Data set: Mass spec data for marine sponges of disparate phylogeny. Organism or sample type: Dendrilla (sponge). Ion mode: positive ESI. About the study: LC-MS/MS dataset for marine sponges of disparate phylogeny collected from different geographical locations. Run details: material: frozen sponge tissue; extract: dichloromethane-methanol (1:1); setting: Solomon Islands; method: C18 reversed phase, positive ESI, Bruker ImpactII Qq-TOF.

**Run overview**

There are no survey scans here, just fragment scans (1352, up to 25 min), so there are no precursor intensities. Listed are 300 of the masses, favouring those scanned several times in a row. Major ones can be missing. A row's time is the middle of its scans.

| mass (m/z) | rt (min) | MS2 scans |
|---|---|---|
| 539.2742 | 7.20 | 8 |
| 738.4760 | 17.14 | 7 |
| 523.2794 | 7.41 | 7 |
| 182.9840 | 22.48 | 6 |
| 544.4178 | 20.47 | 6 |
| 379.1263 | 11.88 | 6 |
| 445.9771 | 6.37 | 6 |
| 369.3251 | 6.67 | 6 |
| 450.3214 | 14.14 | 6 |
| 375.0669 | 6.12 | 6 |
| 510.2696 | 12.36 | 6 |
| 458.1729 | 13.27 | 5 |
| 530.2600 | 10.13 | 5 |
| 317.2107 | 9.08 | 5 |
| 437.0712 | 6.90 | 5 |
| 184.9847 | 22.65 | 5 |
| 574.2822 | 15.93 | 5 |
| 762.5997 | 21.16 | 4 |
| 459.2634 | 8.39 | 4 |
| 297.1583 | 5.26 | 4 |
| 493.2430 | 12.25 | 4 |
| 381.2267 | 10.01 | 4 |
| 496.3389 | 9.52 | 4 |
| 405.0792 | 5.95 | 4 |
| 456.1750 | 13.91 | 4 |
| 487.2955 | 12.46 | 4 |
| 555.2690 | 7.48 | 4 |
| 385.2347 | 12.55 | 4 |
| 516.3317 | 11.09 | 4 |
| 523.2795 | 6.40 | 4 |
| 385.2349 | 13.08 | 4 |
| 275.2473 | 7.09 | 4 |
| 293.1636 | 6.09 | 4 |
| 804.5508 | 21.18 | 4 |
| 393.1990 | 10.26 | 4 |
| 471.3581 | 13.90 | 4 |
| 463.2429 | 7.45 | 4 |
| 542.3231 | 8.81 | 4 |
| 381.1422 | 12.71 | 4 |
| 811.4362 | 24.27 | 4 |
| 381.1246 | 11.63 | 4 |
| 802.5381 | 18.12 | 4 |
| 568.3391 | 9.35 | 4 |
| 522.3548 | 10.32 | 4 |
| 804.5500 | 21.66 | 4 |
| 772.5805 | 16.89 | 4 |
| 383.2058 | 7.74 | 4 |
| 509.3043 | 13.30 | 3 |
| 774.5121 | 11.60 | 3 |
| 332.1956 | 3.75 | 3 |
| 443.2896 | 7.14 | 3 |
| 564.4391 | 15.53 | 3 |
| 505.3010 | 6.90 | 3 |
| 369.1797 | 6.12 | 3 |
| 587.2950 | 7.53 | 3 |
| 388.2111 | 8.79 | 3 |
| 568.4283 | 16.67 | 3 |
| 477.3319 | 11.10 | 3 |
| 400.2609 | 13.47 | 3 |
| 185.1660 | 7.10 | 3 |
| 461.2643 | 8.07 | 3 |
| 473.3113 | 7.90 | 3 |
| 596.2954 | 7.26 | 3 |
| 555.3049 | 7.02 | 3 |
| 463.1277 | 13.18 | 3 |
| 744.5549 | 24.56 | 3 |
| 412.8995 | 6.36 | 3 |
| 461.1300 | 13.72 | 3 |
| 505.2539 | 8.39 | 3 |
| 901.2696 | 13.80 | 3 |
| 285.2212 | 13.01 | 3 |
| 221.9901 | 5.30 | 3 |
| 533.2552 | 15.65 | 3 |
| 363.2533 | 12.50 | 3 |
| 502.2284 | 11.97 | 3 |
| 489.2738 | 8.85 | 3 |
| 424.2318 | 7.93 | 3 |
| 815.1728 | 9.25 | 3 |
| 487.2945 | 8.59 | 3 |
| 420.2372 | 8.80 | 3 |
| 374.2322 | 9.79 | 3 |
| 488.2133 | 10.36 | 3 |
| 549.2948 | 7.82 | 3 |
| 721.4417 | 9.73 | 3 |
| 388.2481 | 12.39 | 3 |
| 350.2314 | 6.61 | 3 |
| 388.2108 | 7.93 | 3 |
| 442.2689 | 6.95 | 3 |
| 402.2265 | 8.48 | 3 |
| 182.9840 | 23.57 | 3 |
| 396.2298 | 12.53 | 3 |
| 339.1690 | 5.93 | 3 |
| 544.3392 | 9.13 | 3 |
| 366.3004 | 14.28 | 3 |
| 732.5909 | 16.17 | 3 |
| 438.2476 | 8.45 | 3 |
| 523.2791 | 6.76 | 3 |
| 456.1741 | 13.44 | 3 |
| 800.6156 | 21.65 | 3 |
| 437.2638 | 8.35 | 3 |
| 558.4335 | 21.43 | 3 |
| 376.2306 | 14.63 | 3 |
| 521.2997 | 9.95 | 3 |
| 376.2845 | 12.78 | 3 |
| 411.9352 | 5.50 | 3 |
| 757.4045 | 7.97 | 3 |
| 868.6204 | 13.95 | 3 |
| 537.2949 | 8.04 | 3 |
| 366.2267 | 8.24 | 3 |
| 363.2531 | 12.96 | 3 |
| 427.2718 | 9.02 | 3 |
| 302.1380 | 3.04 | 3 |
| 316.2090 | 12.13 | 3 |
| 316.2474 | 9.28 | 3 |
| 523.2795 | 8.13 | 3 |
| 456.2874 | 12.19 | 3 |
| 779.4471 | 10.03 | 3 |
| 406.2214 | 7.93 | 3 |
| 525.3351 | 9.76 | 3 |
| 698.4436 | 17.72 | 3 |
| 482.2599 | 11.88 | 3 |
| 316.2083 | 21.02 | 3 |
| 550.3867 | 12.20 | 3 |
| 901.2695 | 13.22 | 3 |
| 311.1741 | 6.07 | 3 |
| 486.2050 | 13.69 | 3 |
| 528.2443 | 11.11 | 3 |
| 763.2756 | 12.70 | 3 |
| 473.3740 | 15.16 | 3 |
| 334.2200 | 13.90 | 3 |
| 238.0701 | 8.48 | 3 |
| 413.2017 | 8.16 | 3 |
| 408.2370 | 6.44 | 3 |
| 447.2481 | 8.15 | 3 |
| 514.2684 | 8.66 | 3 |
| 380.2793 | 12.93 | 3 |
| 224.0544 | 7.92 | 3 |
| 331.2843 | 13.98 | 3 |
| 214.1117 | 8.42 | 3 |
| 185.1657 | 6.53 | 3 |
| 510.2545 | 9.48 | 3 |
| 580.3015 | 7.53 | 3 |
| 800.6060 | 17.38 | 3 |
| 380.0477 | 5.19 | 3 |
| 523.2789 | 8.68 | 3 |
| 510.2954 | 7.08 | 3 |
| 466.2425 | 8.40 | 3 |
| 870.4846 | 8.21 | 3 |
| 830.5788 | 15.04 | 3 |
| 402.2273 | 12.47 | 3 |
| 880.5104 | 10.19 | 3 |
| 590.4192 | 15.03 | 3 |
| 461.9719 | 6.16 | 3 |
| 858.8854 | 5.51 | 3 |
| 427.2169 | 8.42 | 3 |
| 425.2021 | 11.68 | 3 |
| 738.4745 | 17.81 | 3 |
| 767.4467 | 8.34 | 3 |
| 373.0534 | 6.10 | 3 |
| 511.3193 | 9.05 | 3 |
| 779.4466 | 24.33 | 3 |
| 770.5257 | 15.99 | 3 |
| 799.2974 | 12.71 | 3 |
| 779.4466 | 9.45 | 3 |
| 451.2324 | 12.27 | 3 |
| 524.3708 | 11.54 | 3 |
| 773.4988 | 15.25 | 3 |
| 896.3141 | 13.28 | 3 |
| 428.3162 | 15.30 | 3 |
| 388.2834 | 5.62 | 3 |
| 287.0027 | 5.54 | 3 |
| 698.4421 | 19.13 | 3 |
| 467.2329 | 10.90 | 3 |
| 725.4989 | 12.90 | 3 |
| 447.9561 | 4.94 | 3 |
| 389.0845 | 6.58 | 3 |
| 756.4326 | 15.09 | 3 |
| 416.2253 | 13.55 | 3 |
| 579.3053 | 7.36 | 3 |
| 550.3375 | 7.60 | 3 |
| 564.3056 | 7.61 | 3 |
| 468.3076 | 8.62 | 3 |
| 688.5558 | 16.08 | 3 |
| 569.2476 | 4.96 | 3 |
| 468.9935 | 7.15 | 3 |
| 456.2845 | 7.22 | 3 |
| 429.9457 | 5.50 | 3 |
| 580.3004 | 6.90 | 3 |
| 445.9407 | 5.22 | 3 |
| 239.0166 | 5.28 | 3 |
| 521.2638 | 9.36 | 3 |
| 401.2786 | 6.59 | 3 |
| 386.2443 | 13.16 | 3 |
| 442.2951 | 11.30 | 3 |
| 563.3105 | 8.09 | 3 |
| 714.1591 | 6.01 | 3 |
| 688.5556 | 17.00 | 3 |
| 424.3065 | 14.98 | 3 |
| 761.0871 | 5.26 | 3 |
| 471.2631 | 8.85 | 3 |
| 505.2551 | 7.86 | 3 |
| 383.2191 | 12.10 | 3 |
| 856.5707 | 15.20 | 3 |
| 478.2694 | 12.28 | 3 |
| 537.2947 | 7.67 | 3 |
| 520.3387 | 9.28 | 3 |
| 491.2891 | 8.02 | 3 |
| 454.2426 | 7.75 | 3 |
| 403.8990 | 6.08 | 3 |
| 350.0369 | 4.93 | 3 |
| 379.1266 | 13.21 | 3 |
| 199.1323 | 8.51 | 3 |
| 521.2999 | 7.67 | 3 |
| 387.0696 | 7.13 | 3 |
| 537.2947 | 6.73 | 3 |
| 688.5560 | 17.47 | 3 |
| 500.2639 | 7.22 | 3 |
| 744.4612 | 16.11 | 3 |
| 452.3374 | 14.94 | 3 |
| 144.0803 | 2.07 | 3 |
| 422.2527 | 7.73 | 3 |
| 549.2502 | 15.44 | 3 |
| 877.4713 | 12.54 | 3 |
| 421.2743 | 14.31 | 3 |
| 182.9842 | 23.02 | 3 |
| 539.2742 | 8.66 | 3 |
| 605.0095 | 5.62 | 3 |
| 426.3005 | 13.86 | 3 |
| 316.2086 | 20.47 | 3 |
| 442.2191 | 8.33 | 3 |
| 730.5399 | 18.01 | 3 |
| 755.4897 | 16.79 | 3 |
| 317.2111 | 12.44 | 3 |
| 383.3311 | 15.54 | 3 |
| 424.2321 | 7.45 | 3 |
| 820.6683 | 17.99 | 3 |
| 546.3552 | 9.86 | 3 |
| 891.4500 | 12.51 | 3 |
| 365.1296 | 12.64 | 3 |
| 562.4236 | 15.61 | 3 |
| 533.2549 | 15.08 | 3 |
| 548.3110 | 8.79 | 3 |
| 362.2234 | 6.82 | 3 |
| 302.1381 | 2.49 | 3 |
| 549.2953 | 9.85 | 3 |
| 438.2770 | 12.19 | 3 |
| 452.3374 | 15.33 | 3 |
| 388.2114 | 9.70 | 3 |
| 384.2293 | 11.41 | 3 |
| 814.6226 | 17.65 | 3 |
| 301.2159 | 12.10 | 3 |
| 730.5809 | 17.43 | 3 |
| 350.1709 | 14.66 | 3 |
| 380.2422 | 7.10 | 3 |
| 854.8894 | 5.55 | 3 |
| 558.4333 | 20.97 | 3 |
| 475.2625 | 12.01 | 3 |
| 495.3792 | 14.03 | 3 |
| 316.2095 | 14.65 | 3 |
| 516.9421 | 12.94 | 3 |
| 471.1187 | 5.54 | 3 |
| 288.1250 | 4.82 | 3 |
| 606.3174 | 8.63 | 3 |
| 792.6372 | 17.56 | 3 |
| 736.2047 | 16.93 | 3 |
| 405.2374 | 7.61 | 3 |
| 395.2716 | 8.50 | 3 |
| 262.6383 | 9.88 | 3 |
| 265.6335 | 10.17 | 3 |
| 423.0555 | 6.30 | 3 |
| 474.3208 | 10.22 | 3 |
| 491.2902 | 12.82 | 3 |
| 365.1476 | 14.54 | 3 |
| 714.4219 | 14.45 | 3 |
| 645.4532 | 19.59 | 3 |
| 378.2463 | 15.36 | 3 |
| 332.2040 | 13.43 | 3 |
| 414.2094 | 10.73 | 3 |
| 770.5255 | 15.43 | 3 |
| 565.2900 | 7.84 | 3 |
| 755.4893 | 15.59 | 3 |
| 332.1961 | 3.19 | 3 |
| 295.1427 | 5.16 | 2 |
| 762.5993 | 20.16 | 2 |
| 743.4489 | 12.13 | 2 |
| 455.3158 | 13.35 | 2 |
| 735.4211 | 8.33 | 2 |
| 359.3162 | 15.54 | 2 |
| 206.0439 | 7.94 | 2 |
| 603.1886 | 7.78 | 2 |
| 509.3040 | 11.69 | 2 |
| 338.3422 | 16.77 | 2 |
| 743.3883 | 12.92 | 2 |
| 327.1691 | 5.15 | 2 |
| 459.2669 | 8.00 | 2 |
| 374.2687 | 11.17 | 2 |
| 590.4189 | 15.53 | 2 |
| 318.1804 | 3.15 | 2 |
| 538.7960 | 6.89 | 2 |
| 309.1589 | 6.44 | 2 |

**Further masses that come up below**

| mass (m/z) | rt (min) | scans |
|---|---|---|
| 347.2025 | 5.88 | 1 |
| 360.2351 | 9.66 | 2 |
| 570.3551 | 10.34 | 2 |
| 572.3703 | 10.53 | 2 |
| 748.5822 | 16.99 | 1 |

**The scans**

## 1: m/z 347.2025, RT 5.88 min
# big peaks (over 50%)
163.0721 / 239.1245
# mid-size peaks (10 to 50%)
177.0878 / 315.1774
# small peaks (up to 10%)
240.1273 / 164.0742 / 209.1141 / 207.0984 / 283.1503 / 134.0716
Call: Tentatively COCNc1nc(N(COC)COC)nc(N(COC)COC)n1 (C13H26N6O5, [M+H]+). Estimated probability 0.69.
Structure candidates for C13H26N6O5 [M+H]+, most likely first: COCNc1nc(N(COC)COC)nc(N(COC)COC)n1, p=69%; something else, p=31%
Assigned peaks: 207.0984 C7H15N2O5+; 209.1141 C7H17N2O5+; 315.1774 C12H23N6O4+ (loss of CH4O)

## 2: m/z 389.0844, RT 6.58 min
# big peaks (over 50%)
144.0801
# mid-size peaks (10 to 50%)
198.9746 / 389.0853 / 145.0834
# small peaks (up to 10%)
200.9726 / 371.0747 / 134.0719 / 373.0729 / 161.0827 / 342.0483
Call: Tentatively COc1ccc(C(O)CNCCc2c[nH]c3ccccc23)cc1Br (C19H21BrN2O2, [M+H]+). Estimated probability 0.66.
Structure candidates for C19H21BrN2O2 [M+H]+, most likely first: COc1ccc(C(O)CNCCc2c[nH]c3ccccc23)cc1Br, p=66%; something else, p=34%
Assigned peaks: 144.0801 C10H10N+; 198.9746 C8H8BrO+; 342.0483 C18H17BrNO+ (loss of CH5NO); 371.0747 C19H20BrN2O+ (loss of H2O); 389.0853 precursor

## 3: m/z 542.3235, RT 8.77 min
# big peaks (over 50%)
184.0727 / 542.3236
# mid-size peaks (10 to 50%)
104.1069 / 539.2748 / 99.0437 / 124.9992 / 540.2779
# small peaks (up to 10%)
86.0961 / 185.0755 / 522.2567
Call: [M+H]+ of LPC 20:5, C28H48NO7P (rule-based lipid annotation). The chain is known only by its carbons and double bonds.
Assigned peaks: 86.0961 C5H12N+; 99.0437 C5H7O2+; 104.1069 C5H14NO+; 124.9992 C2H6O4P+; 184.0727 C5H15NO4P+; 542.3236 precursor

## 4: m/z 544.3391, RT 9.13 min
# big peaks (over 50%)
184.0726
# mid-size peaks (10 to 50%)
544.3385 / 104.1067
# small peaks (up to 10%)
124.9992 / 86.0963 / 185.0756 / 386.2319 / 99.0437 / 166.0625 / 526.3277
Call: Fragments are those of a lysophosphatidylcholine. Mass fits LPC 20:4, C28H50NO7P, as [M+H]+. The chain is known only by its carbons and double bonds.
Assigned peaks: 86.0963 C5H12N+; 104.1067 C5H14NO+; 124.9992 C2H6O4P+; 184.0726 C5H15NO4P+; 544.3385 precursor

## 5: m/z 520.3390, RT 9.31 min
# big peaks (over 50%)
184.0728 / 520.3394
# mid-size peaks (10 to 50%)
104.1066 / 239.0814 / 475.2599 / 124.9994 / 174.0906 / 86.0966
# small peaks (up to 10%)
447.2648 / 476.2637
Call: Level 3: LPC 18:2 | C26H50NO7P | [M+H]+. The chain is known only by its carbons and double bonds.
Assigned peaks: 86.0966 C5H12N+; 104.1066 C5H14NO+; 124.9994 C2H6O4P+; 174.0906 C11H12NO+; 184.0728 C5H15NO4P+; 239.0814 C12H16O3P+; 520.3394 precursor

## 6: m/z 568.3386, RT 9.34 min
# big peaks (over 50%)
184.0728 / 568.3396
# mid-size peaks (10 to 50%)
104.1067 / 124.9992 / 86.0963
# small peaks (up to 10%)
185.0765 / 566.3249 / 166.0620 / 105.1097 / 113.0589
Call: lysophosphatidylcholine; LPC 22:6; C30H50NO7P; [M+H]+. The chain is known only by its carbons and double bonds.
Assigned peaks: 86.0963 C5H12N+; 104.1067 C5H14NO+; 124.9992 C2H6O4P+; 184.0728 C5H15NO4P+; 568.3396 precursor

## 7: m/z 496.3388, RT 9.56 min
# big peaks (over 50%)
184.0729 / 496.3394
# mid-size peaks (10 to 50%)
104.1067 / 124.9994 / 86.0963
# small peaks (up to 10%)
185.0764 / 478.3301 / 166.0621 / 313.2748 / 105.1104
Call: Lipid: LPC 16:0 (C24H50NO7P, [M+H]+).
Assigned peaks: 86.0963 C5H12N+; 104.1067 C5H14NO+; 124.9994 C2H6O4P+; 184.0729 C5H15NO4P+; 496.3394 precursor

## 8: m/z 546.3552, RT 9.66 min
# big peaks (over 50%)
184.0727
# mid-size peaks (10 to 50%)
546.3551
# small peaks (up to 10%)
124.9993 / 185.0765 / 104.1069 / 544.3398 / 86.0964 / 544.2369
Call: lysophosphatidylcholine; LPC 20:3; C28H52NO7P; [M+H]+. Double-bond position and branching are not determined.
Assigned peaks: 86.0964 C5H12N+; 104.1069 C5H14NO+; 124.9993 C2H6O4P+; 184.0727 C5H15NO4P+; 546.3551 precursor

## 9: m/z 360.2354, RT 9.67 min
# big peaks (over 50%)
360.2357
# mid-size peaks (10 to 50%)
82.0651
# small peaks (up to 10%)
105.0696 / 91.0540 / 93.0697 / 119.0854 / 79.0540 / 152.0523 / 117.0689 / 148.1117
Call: [M+H]+ of C22H33NOS; a weak lead is Curacin D, C=CCC(CCC=CC=CCCC=CC1CSC(C2CC2C)=N1)OC or something close to it. Estimated probability 0.52.
Structure candidates for C22H33NOS [M+H]+, most likely first: Curacin D, C=CCC(CCC=CC=CCCC=CC1CSC(C2CC2C)=N1)OC, p=40%; C=CCC(O)CCC(C)=CC=CCCC=CC1CSC(C2CC2C)=N1, p=7%; C=CCC(CCC(C)=CC=CCCC=CC1CSC(C2CC2)=N1)OC, p=7%; CC12CCC(O)CC1CCC1C2CCC2(C)C(c3cscn3)CCC12, p=3%; something else, p=43%
Assigned peaks: 79.0540 C6H7+; 82.0651 C5H8N+; 91.0540 C7H7+; 93.0697 C7H9+; 105.0696 C8H9+; 117.0689 C9H9+; 119.0854 C9H11+; 148.1117 C10H14N+; 152.0523 C8H10NS+; 360.2357 precursor

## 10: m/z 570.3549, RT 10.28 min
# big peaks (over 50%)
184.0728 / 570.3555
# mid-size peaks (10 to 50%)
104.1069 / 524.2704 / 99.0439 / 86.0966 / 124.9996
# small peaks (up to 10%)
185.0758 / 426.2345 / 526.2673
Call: LPC 22:5, C30H52NO7P, [M+H]+; lysophosphatidylcholine by its class-specific fragments. The chain is known only by its carbons and double bonds.
Assigned peaks: 86.0966 C5H12N+; 99.0439 C5H7O2+; 104.1069 C5H14NO+; 124.9996 C2H6O4P+; 184.0728 C5H15NO4P+; 570.3555 precursor

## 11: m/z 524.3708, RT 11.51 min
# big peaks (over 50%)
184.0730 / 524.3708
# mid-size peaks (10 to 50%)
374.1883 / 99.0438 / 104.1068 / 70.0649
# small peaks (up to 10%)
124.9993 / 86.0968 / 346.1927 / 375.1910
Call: Lipid: LPC 18:0 (C26H54NO7P, [M+H]+).
Assigned peaks: 70.0649 C4H8N+; 86.0968 C5H12N+; 99.0438 C5H7O2+; 104.1068 C5H14NO+; 124.9993 C2H6O4P+; 184.0730 C5H15NO4P+; 524.3708 precursor

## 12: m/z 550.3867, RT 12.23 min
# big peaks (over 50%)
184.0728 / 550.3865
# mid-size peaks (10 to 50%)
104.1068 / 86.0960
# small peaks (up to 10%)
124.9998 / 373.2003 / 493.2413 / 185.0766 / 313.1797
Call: [M+H]+ of LPC 20:1, C28H56NO7P (rule-based lipid annotation).
Assigned peaks: 86.0960 C5H12N+; 104.1068 C5H14NO+; 124.9998 C2H6O4P+; 184.0728 C5H15NO4P+; 550.3865 precursor

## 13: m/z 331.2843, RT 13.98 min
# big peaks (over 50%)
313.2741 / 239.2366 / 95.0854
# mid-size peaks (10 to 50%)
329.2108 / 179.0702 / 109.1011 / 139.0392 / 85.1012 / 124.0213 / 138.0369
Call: Tentative: MG 16:0 (C19H38O4, [M+H]+). The isomer Ceratodictyol fits about as well.
Assigned peaks: 85.1012 C6H13+; 95.0854 C7H11+; 109.1011 C8H13+; 239.2366 C16H31O+ (loss of C3H8O3); 313.2741 C19H37O3+ (loss of H2O)

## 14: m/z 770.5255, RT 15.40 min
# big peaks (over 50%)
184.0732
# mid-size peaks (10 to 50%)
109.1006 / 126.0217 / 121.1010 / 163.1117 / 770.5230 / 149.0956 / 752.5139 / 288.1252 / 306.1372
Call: Tentatively the lipid PC 34:4;O (C42H76NO9P, [M+H]+). A better scan would help confirm this. Estimated probability 0.67.
Assigned peaks: 109.1006 C8H13+; 121.1010 C9H13+; 149.0956 C10H13O+; 163.1117 C11H15O+; 184.0732 C5H15NO4P+; 770.5230 precursor

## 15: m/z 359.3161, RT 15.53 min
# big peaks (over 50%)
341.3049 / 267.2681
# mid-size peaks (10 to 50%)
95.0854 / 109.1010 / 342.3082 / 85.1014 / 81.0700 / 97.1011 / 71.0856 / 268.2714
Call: Tentative: MG 18:0 (C21H42O4, [M+H]+). Branching and the place of the chain on the backbone are not determined.
Assigned peaks: 71.0856 C5H11+; 81.0700 C6H9+; 85.1014 C6H13+; 95.0854 C7H11+; 97.1011 C7H13+; 109.1010 C8H13+; 267.2681 C18H35O+ (loss of C3H8O3); 341.3049 C21H41O3+ (loss of H2O)

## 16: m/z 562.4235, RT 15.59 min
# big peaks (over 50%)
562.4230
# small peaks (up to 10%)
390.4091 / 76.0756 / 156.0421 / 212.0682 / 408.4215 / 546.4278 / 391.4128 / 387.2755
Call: Tentatively the lipid LPE O-25:2 (C30H60NO6P, [M+H]+). Estimated probability 0.66.
Assigned peaks: 76.0756 C3H10NO+; 156.0421 C3H11NO4P+; 212.0682 C6H15NO5P+; 390.4091 C27H52N+; 408.4215 C27H54NO+; 562.4230 precursor

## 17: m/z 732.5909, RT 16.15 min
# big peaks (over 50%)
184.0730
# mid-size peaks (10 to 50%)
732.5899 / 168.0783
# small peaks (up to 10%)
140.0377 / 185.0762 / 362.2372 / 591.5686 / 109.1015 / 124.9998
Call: ether phosphatidylcholine; PC O-33:1; C41H82NO7P; [M+H]+. Only the total of carbons and double bonds is known.
Assigned peaks: 168.0783 C5H15NO3P+; 184.0730 C5H15NO4P+; 732.5899 precursor

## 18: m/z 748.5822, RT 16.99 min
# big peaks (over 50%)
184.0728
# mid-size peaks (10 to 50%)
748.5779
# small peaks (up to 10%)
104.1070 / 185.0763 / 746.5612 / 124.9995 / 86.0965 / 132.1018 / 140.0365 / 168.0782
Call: Fragments are those of a phosphatidylcholine. Mass fits PC 33:0, C41H82NO8P, as [M+H]+.
Assigned peaks: 104.1070 C5H14NO+; 184.0728 C5H15NO4P+; 748.5779 precursor

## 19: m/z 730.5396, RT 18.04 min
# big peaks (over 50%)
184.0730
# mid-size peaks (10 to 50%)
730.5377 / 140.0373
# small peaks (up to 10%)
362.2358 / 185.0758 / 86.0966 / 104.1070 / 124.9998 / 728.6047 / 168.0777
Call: phosphatidylcholine; PC 32:2; C40H76NO8P; [M+H]+. Sum composition; the individual chains are not resolved.
Assigned peaks: 184.0730 C5H15NO4P+; 730.5377 precursor

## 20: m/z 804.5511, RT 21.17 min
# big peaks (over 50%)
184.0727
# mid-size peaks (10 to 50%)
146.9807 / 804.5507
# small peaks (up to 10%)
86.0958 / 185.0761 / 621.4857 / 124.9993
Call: Lipid PC 38:7 (C46H78NO8P, [M+H]+); chains and positions are not fixed. Estimated probability 0.94.
Assigned peaks: 86.0958 C5H12N+; 184.0727 C5H15NO4P+; 804.5507 precursor

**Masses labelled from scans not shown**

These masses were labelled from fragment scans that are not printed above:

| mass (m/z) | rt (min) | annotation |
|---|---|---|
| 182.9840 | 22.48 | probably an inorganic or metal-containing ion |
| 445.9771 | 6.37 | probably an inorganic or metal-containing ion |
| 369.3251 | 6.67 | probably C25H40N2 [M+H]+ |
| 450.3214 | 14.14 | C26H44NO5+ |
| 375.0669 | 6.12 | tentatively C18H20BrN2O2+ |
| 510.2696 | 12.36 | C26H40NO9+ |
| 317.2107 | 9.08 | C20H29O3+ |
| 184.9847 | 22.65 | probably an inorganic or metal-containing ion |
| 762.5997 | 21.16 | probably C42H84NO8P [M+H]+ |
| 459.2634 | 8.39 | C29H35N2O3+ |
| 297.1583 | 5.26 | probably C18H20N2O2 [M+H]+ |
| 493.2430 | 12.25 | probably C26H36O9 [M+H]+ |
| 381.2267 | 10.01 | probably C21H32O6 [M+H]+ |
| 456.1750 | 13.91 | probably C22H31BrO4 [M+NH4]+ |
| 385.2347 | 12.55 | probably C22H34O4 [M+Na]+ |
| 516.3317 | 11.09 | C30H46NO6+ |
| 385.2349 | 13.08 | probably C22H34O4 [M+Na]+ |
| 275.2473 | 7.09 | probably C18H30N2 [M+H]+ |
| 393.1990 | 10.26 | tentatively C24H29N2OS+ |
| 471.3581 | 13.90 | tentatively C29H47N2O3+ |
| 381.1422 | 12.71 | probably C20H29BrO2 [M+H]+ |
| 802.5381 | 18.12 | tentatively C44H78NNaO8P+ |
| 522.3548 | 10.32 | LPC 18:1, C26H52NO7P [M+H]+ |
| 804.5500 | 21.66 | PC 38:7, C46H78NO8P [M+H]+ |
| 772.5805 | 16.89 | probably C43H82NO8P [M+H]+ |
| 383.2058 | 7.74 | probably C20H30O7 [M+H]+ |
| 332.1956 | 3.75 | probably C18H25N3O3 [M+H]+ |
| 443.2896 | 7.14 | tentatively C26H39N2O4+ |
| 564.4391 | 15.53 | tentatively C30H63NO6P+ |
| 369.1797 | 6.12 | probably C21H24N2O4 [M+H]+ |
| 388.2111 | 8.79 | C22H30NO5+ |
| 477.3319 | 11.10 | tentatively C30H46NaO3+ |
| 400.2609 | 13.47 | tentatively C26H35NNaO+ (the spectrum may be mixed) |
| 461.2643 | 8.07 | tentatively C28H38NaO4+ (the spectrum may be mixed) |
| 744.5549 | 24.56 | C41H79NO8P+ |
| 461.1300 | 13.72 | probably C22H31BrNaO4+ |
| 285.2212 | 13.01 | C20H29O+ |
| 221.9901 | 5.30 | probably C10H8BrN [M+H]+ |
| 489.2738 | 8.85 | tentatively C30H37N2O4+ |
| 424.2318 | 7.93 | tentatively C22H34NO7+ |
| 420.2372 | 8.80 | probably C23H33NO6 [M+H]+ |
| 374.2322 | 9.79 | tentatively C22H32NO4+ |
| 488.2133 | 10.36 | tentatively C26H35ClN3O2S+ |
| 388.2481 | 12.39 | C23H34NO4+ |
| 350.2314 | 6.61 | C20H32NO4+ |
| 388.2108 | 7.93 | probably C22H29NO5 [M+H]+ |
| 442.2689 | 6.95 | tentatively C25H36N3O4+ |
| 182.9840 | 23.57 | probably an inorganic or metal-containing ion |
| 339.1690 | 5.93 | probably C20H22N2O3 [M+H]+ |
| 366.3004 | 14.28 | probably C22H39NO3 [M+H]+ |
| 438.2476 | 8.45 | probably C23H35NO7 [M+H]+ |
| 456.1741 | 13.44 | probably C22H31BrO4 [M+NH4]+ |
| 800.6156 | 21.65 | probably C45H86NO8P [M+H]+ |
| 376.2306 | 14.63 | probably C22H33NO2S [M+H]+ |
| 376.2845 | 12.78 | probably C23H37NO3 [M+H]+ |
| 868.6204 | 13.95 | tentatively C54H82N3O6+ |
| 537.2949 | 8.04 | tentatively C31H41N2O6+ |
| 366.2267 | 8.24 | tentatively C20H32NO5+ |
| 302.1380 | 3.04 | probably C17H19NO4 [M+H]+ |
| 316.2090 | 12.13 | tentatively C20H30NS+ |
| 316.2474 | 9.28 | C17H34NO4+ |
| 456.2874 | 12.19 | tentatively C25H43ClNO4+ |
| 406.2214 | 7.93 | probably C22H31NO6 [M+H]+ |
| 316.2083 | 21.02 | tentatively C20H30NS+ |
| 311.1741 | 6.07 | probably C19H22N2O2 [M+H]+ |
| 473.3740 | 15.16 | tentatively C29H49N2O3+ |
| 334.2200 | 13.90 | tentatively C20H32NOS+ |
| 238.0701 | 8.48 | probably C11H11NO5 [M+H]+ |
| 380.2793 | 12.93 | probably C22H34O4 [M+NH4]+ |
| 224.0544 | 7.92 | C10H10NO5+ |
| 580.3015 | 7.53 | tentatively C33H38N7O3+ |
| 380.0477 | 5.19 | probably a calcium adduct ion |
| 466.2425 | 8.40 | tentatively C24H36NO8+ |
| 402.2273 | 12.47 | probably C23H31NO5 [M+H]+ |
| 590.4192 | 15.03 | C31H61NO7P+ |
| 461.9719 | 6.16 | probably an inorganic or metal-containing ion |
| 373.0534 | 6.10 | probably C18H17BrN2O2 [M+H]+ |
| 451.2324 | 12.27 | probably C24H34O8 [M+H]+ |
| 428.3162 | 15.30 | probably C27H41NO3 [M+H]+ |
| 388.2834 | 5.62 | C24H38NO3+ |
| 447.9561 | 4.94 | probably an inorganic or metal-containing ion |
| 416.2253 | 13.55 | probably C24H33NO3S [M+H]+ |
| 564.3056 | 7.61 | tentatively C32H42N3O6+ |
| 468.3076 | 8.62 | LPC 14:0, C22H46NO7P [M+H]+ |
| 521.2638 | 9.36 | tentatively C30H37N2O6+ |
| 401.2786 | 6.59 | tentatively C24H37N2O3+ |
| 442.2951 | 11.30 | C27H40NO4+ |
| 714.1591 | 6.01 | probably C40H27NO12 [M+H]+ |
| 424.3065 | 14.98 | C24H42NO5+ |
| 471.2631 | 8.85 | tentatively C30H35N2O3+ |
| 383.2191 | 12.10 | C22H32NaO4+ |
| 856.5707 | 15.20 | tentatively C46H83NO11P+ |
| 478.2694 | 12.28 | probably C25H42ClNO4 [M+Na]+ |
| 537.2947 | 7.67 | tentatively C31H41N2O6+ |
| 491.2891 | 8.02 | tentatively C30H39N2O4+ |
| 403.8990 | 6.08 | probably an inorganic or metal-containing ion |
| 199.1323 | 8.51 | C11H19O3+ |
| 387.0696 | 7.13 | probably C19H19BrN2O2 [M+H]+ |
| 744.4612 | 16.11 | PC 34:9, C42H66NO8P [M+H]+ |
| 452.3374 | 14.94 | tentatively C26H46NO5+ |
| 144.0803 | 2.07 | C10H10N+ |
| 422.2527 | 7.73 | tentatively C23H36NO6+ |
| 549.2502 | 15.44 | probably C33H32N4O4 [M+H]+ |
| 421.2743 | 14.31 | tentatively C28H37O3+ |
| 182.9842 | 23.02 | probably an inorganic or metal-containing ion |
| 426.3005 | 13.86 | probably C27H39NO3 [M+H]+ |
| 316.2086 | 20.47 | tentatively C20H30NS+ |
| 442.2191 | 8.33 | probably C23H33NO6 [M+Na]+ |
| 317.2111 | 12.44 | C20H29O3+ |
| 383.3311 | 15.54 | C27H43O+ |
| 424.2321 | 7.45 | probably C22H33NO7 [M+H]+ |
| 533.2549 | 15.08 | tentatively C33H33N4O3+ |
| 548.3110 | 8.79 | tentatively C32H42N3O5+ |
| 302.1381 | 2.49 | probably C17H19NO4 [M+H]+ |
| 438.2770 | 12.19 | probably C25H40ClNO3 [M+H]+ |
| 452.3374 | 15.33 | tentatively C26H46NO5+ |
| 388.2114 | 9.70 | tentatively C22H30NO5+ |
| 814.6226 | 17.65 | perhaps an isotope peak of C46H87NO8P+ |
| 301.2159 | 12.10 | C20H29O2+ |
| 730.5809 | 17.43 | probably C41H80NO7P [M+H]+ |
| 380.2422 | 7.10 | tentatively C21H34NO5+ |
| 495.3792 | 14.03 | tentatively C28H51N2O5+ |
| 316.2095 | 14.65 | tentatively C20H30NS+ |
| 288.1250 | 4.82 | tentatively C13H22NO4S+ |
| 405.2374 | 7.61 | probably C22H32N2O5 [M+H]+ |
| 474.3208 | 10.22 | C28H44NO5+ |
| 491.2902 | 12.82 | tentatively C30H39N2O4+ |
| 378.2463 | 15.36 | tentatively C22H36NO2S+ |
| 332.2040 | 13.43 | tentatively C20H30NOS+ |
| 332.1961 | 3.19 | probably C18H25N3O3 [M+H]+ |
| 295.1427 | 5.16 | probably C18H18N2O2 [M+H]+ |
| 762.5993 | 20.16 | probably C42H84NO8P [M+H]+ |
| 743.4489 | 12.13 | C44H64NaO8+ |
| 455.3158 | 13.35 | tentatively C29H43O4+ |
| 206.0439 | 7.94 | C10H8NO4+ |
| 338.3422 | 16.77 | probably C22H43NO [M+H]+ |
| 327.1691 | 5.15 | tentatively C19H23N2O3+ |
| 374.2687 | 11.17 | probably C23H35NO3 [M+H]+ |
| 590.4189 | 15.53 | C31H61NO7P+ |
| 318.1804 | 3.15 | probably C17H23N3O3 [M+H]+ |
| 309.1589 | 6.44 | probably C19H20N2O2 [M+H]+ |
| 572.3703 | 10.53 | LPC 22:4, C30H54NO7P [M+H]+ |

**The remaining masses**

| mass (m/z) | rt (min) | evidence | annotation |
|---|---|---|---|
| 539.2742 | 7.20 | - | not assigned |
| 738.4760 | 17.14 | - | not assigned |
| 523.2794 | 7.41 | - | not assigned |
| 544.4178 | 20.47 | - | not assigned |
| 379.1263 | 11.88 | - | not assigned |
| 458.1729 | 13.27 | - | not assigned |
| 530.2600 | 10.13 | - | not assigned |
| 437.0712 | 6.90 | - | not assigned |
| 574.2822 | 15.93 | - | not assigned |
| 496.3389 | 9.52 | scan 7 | LPC 16:0, C24H50NO7P [M+H]+ |
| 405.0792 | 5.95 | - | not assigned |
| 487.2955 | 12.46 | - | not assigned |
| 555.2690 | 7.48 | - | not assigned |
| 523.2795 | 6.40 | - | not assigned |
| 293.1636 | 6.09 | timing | probably [M+H-H2O]+ of the molecule that gives 311.1741 (C19H22N2O2) |
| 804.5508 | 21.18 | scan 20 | PC 38:7, C46H78NO8P [M+H]+ |
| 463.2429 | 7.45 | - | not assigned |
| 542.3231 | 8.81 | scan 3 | LPC 20:5, C28H48NO7P [M+H]+ |
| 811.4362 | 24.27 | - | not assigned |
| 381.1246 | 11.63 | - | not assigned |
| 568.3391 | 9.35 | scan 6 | LPC 22:6, C30H50NO7P [M+H]+ |
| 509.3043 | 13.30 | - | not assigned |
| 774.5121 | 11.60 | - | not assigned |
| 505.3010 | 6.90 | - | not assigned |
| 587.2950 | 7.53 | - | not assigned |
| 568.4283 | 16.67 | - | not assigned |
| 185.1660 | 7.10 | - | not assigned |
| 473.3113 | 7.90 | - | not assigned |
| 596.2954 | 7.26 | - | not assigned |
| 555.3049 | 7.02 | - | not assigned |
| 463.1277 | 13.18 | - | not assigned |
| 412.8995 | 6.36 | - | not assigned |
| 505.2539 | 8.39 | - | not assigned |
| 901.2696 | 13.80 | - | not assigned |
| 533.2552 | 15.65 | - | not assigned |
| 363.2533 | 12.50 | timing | probably [M+H]+ of the molecule that gives 385.2347 (C22H34O4) |
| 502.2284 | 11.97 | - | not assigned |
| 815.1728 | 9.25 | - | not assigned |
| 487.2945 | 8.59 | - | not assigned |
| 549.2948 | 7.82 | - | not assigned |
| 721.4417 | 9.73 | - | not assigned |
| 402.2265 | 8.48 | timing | probably [M+H-2H2O]+ of the molecule that gives 438.2476 (C23H35NO7) |
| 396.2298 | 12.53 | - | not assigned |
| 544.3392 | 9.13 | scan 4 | LPC 20:4, C28H50NO7P [M+H]+ |
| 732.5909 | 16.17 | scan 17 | PC O-33:1, C41H82NO7P [M+H]+ |
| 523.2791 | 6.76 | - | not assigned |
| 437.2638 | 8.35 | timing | probably [M+NH4]+ of the molecule that gives 442.2191 (C23H33NO6) |
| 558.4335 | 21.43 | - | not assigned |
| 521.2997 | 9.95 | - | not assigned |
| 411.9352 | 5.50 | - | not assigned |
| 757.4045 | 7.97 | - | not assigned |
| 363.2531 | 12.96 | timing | probably [M+H]+ of the molecule that gives 380.2793 (C22H34O4) |
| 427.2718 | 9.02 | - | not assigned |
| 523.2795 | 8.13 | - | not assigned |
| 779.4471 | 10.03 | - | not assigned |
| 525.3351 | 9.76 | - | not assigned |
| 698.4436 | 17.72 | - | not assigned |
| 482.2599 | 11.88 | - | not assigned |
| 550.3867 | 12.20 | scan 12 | LPC 20:1, C28H56NO7P [M+H]+ |
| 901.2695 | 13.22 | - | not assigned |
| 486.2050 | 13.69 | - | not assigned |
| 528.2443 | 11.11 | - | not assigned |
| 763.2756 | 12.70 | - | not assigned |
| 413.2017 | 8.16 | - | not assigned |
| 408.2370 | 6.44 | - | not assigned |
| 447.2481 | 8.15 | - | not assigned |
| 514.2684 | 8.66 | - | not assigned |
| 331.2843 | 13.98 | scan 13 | tentatively MG 16:0 or an isomer, C19H38O4 [M+H]+ |
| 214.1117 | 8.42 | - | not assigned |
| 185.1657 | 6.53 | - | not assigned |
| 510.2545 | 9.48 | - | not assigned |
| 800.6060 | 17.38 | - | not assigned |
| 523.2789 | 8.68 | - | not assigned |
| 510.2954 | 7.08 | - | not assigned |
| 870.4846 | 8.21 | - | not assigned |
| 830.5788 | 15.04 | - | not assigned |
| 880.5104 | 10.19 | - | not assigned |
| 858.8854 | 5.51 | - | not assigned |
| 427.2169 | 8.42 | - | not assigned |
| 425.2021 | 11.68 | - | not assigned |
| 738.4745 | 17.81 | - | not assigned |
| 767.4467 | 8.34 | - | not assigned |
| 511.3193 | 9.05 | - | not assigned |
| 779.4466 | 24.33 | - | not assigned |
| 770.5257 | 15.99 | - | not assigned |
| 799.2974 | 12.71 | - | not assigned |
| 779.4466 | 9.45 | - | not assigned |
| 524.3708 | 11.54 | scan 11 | LPC 18:0, C26H54NO7P [M+H]+ |
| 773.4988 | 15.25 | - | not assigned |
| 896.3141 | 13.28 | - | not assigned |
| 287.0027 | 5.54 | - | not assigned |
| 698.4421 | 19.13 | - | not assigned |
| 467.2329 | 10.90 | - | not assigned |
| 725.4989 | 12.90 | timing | probably [2M+H]+ of the molecule that gives 380.2793 (C22H34O4) |
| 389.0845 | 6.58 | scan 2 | tentatively COc1ccc(C(O)CNCCc2c[nH]c3ccccc23)cc1Br, C19H21BrN2O2 [M+H]+ |
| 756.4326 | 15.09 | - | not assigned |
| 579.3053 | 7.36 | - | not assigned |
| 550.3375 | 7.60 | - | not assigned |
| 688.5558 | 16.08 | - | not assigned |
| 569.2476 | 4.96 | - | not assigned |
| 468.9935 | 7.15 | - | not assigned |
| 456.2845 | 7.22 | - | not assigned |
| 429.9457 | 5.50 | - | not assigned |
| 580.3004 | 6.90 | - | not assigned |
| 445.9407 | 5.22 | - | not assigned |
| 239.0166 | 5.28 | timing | probably [M+NH4]+ of the molecule that gives 221.9901 (C10H8BrN) |
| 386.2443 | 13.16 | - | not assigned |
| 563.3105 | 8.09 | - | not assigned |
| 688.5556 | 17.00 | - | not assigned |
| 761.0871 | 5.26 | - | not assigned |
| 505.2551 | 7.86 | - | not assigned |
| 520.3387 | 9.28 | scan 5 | LPC 18:2, C26H50NO7P [M+H]+ |
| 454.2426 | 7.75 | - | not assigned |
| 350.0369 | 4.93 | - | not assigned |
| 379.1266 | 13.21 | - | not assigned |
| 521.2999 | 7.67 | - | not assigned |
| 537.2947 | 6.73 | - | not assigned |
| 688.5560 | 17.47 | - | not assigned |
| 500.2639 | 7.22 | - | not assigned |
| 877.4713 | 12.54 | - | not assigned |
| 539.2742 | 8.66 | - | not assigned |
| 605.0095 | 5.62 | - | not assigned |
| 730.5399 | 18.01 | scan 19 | PC 32:2, C40H76NO8P [M+H]+ |
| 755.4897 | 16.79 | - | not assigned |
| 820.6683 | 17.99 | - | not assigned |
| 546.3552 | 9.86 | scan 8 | LPC 20:3, C28H52NO7P [M+H]+ |
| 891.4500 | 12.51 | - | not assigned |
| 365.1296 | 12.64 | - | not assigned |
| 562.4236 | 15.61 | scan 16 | tentatively LPE O-25:2, C30H60NO6P [M+H]+ |
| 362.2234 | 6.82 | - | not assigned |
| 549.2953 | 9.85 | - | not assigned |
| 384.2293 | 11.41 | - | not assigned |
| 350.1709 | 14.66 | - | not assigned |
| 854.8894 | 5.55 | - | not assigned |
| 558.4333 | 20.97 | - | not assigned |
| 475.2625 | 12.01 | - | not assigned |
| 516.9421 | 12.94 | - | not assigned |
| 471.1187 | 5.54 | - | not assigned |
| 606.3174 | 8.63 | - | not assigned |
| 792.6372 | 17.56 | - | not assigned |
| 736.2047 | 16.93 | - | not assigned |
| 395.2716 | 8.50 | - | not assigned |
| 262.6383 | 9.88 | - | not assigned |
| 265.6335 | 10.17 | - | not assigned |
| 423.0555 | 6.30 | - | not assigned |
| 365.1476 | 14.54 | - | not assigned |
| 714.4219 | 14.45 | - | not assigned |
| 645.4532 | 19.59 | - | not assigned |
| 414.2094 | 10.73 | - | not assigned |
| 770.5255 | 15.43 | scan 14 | tentatively PC 34:4;O, C42H76NO9P [M+H]+ |
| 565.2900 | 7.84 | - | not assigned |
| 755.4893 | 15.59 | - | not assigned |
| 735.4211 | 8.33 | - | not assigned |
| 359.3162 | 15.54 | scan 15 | tentatively MG 18:0 or an isomer, C21H42O4 [M+H]+ |
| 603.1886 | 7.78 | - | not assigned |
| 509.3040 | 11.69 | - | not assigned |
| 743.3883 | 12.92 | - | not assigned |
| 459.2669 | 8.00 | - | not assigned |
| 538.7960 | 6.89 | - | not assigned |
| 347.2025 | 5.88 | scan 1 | tentatively COCNc1nc(N(COC)COC)nc(N(COC)COC)n1, C13H26N6O5 [M+H]+, usually a lab contaminant |
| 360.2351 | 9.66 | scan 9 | tentatively Curacin D or an isomer, C22H33NOS [M+H]+ |
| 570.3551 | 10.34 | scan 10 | LPC 22:5, C30H52NO7P [M+H]+ |
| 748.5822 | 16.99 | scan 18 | PC 33:0, C41H82NO8P [M+H]+ |

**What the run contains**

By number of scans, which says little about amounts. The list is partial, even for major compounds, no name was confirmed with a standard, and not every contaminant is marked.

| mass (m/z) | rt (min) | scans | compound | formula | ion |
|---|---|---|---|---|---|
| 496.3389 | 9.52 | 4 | LPC 16:0 | C24H50NO7P | [M+H]+ |
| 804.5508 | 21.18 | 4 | PC 38:7 | C46H78NO8P | [M+H]+ |
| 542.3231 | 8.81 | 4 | LPC 20:5 | C28H48NO7P | [M+H]+ |
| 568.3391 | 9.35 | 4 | LPC 22:6 | C30H50NO7P | [M+H]+ |
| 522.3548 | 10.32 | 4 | LPC 18:1 | C26H52NO7P | [M+H]+ |
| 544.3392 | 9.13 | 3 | LPC 20:4 | C28H50NO7P | [M+H]+ |
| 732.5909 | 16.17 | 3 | PC O-33:1 | C41H82NO7P | [M+H]+ |
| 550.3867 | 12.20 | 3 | LPC 20:1 | C28H56NO7P | [M+H]+ |
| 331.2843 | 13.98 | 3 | tentatively MG 16:0 or an isomer | C19H38O4 | [M+H]+ |
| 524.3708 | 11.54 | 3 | LPC 18:0 | C26H54NO7P | [M+H]+ |
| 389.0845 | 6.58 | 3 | tentatively COc1ccc(C(O)CNCCc2c[nH]c3ccccc23)cc1Br | C19H21BrN2O2 | [M+H]+ |
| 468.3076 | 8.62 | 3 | LPC 14:0 | C22H46NO7P | [M+H]+ |
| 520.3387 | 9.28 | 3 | LPC 18:2 | C26H50NO7P | [M+H]+ |
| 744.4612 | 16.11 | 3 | PC 34:9 | C42H66NO8P | [M+H]+ |
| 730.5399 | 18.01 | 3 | PC 32:2 | C40H76NO8P | [M+H]+ |
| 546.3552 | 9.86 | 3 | LPC 20:3 | C28H52NO7P | [M+H]+ |
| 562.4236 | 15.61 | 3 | tentatively LPE O-25:2 | C30H60NO6P | [M+H]+ |
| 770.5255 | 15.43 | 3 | tentatively PC 34:4;O | C42H76NO9P | [M+H]+ |
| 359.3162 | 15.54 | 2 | tentatively MG 18:0 or an isomer | C21H42O4 | [M+H]+ |
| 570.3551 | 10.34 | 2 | LPC 22:5 | C30H52NO7P | [M+H]+ |
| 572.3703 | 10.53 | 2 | LPC 22:4 | C30H54NO7P | [M+H]+ |
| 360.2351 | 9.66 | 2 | tentatively Curacin D or an isomer | C22H33NOS | [M+H]+ |
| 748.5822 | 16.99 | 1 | PC 33:0 | C41H82NO8P | [M+H]+ |
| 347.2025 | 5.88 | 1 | tentatively COCNc1nc(N(COC)COC)nc(N(COC)COC)n1, usually a lab contaminant | C13H26N6O5 | [M+H]+ |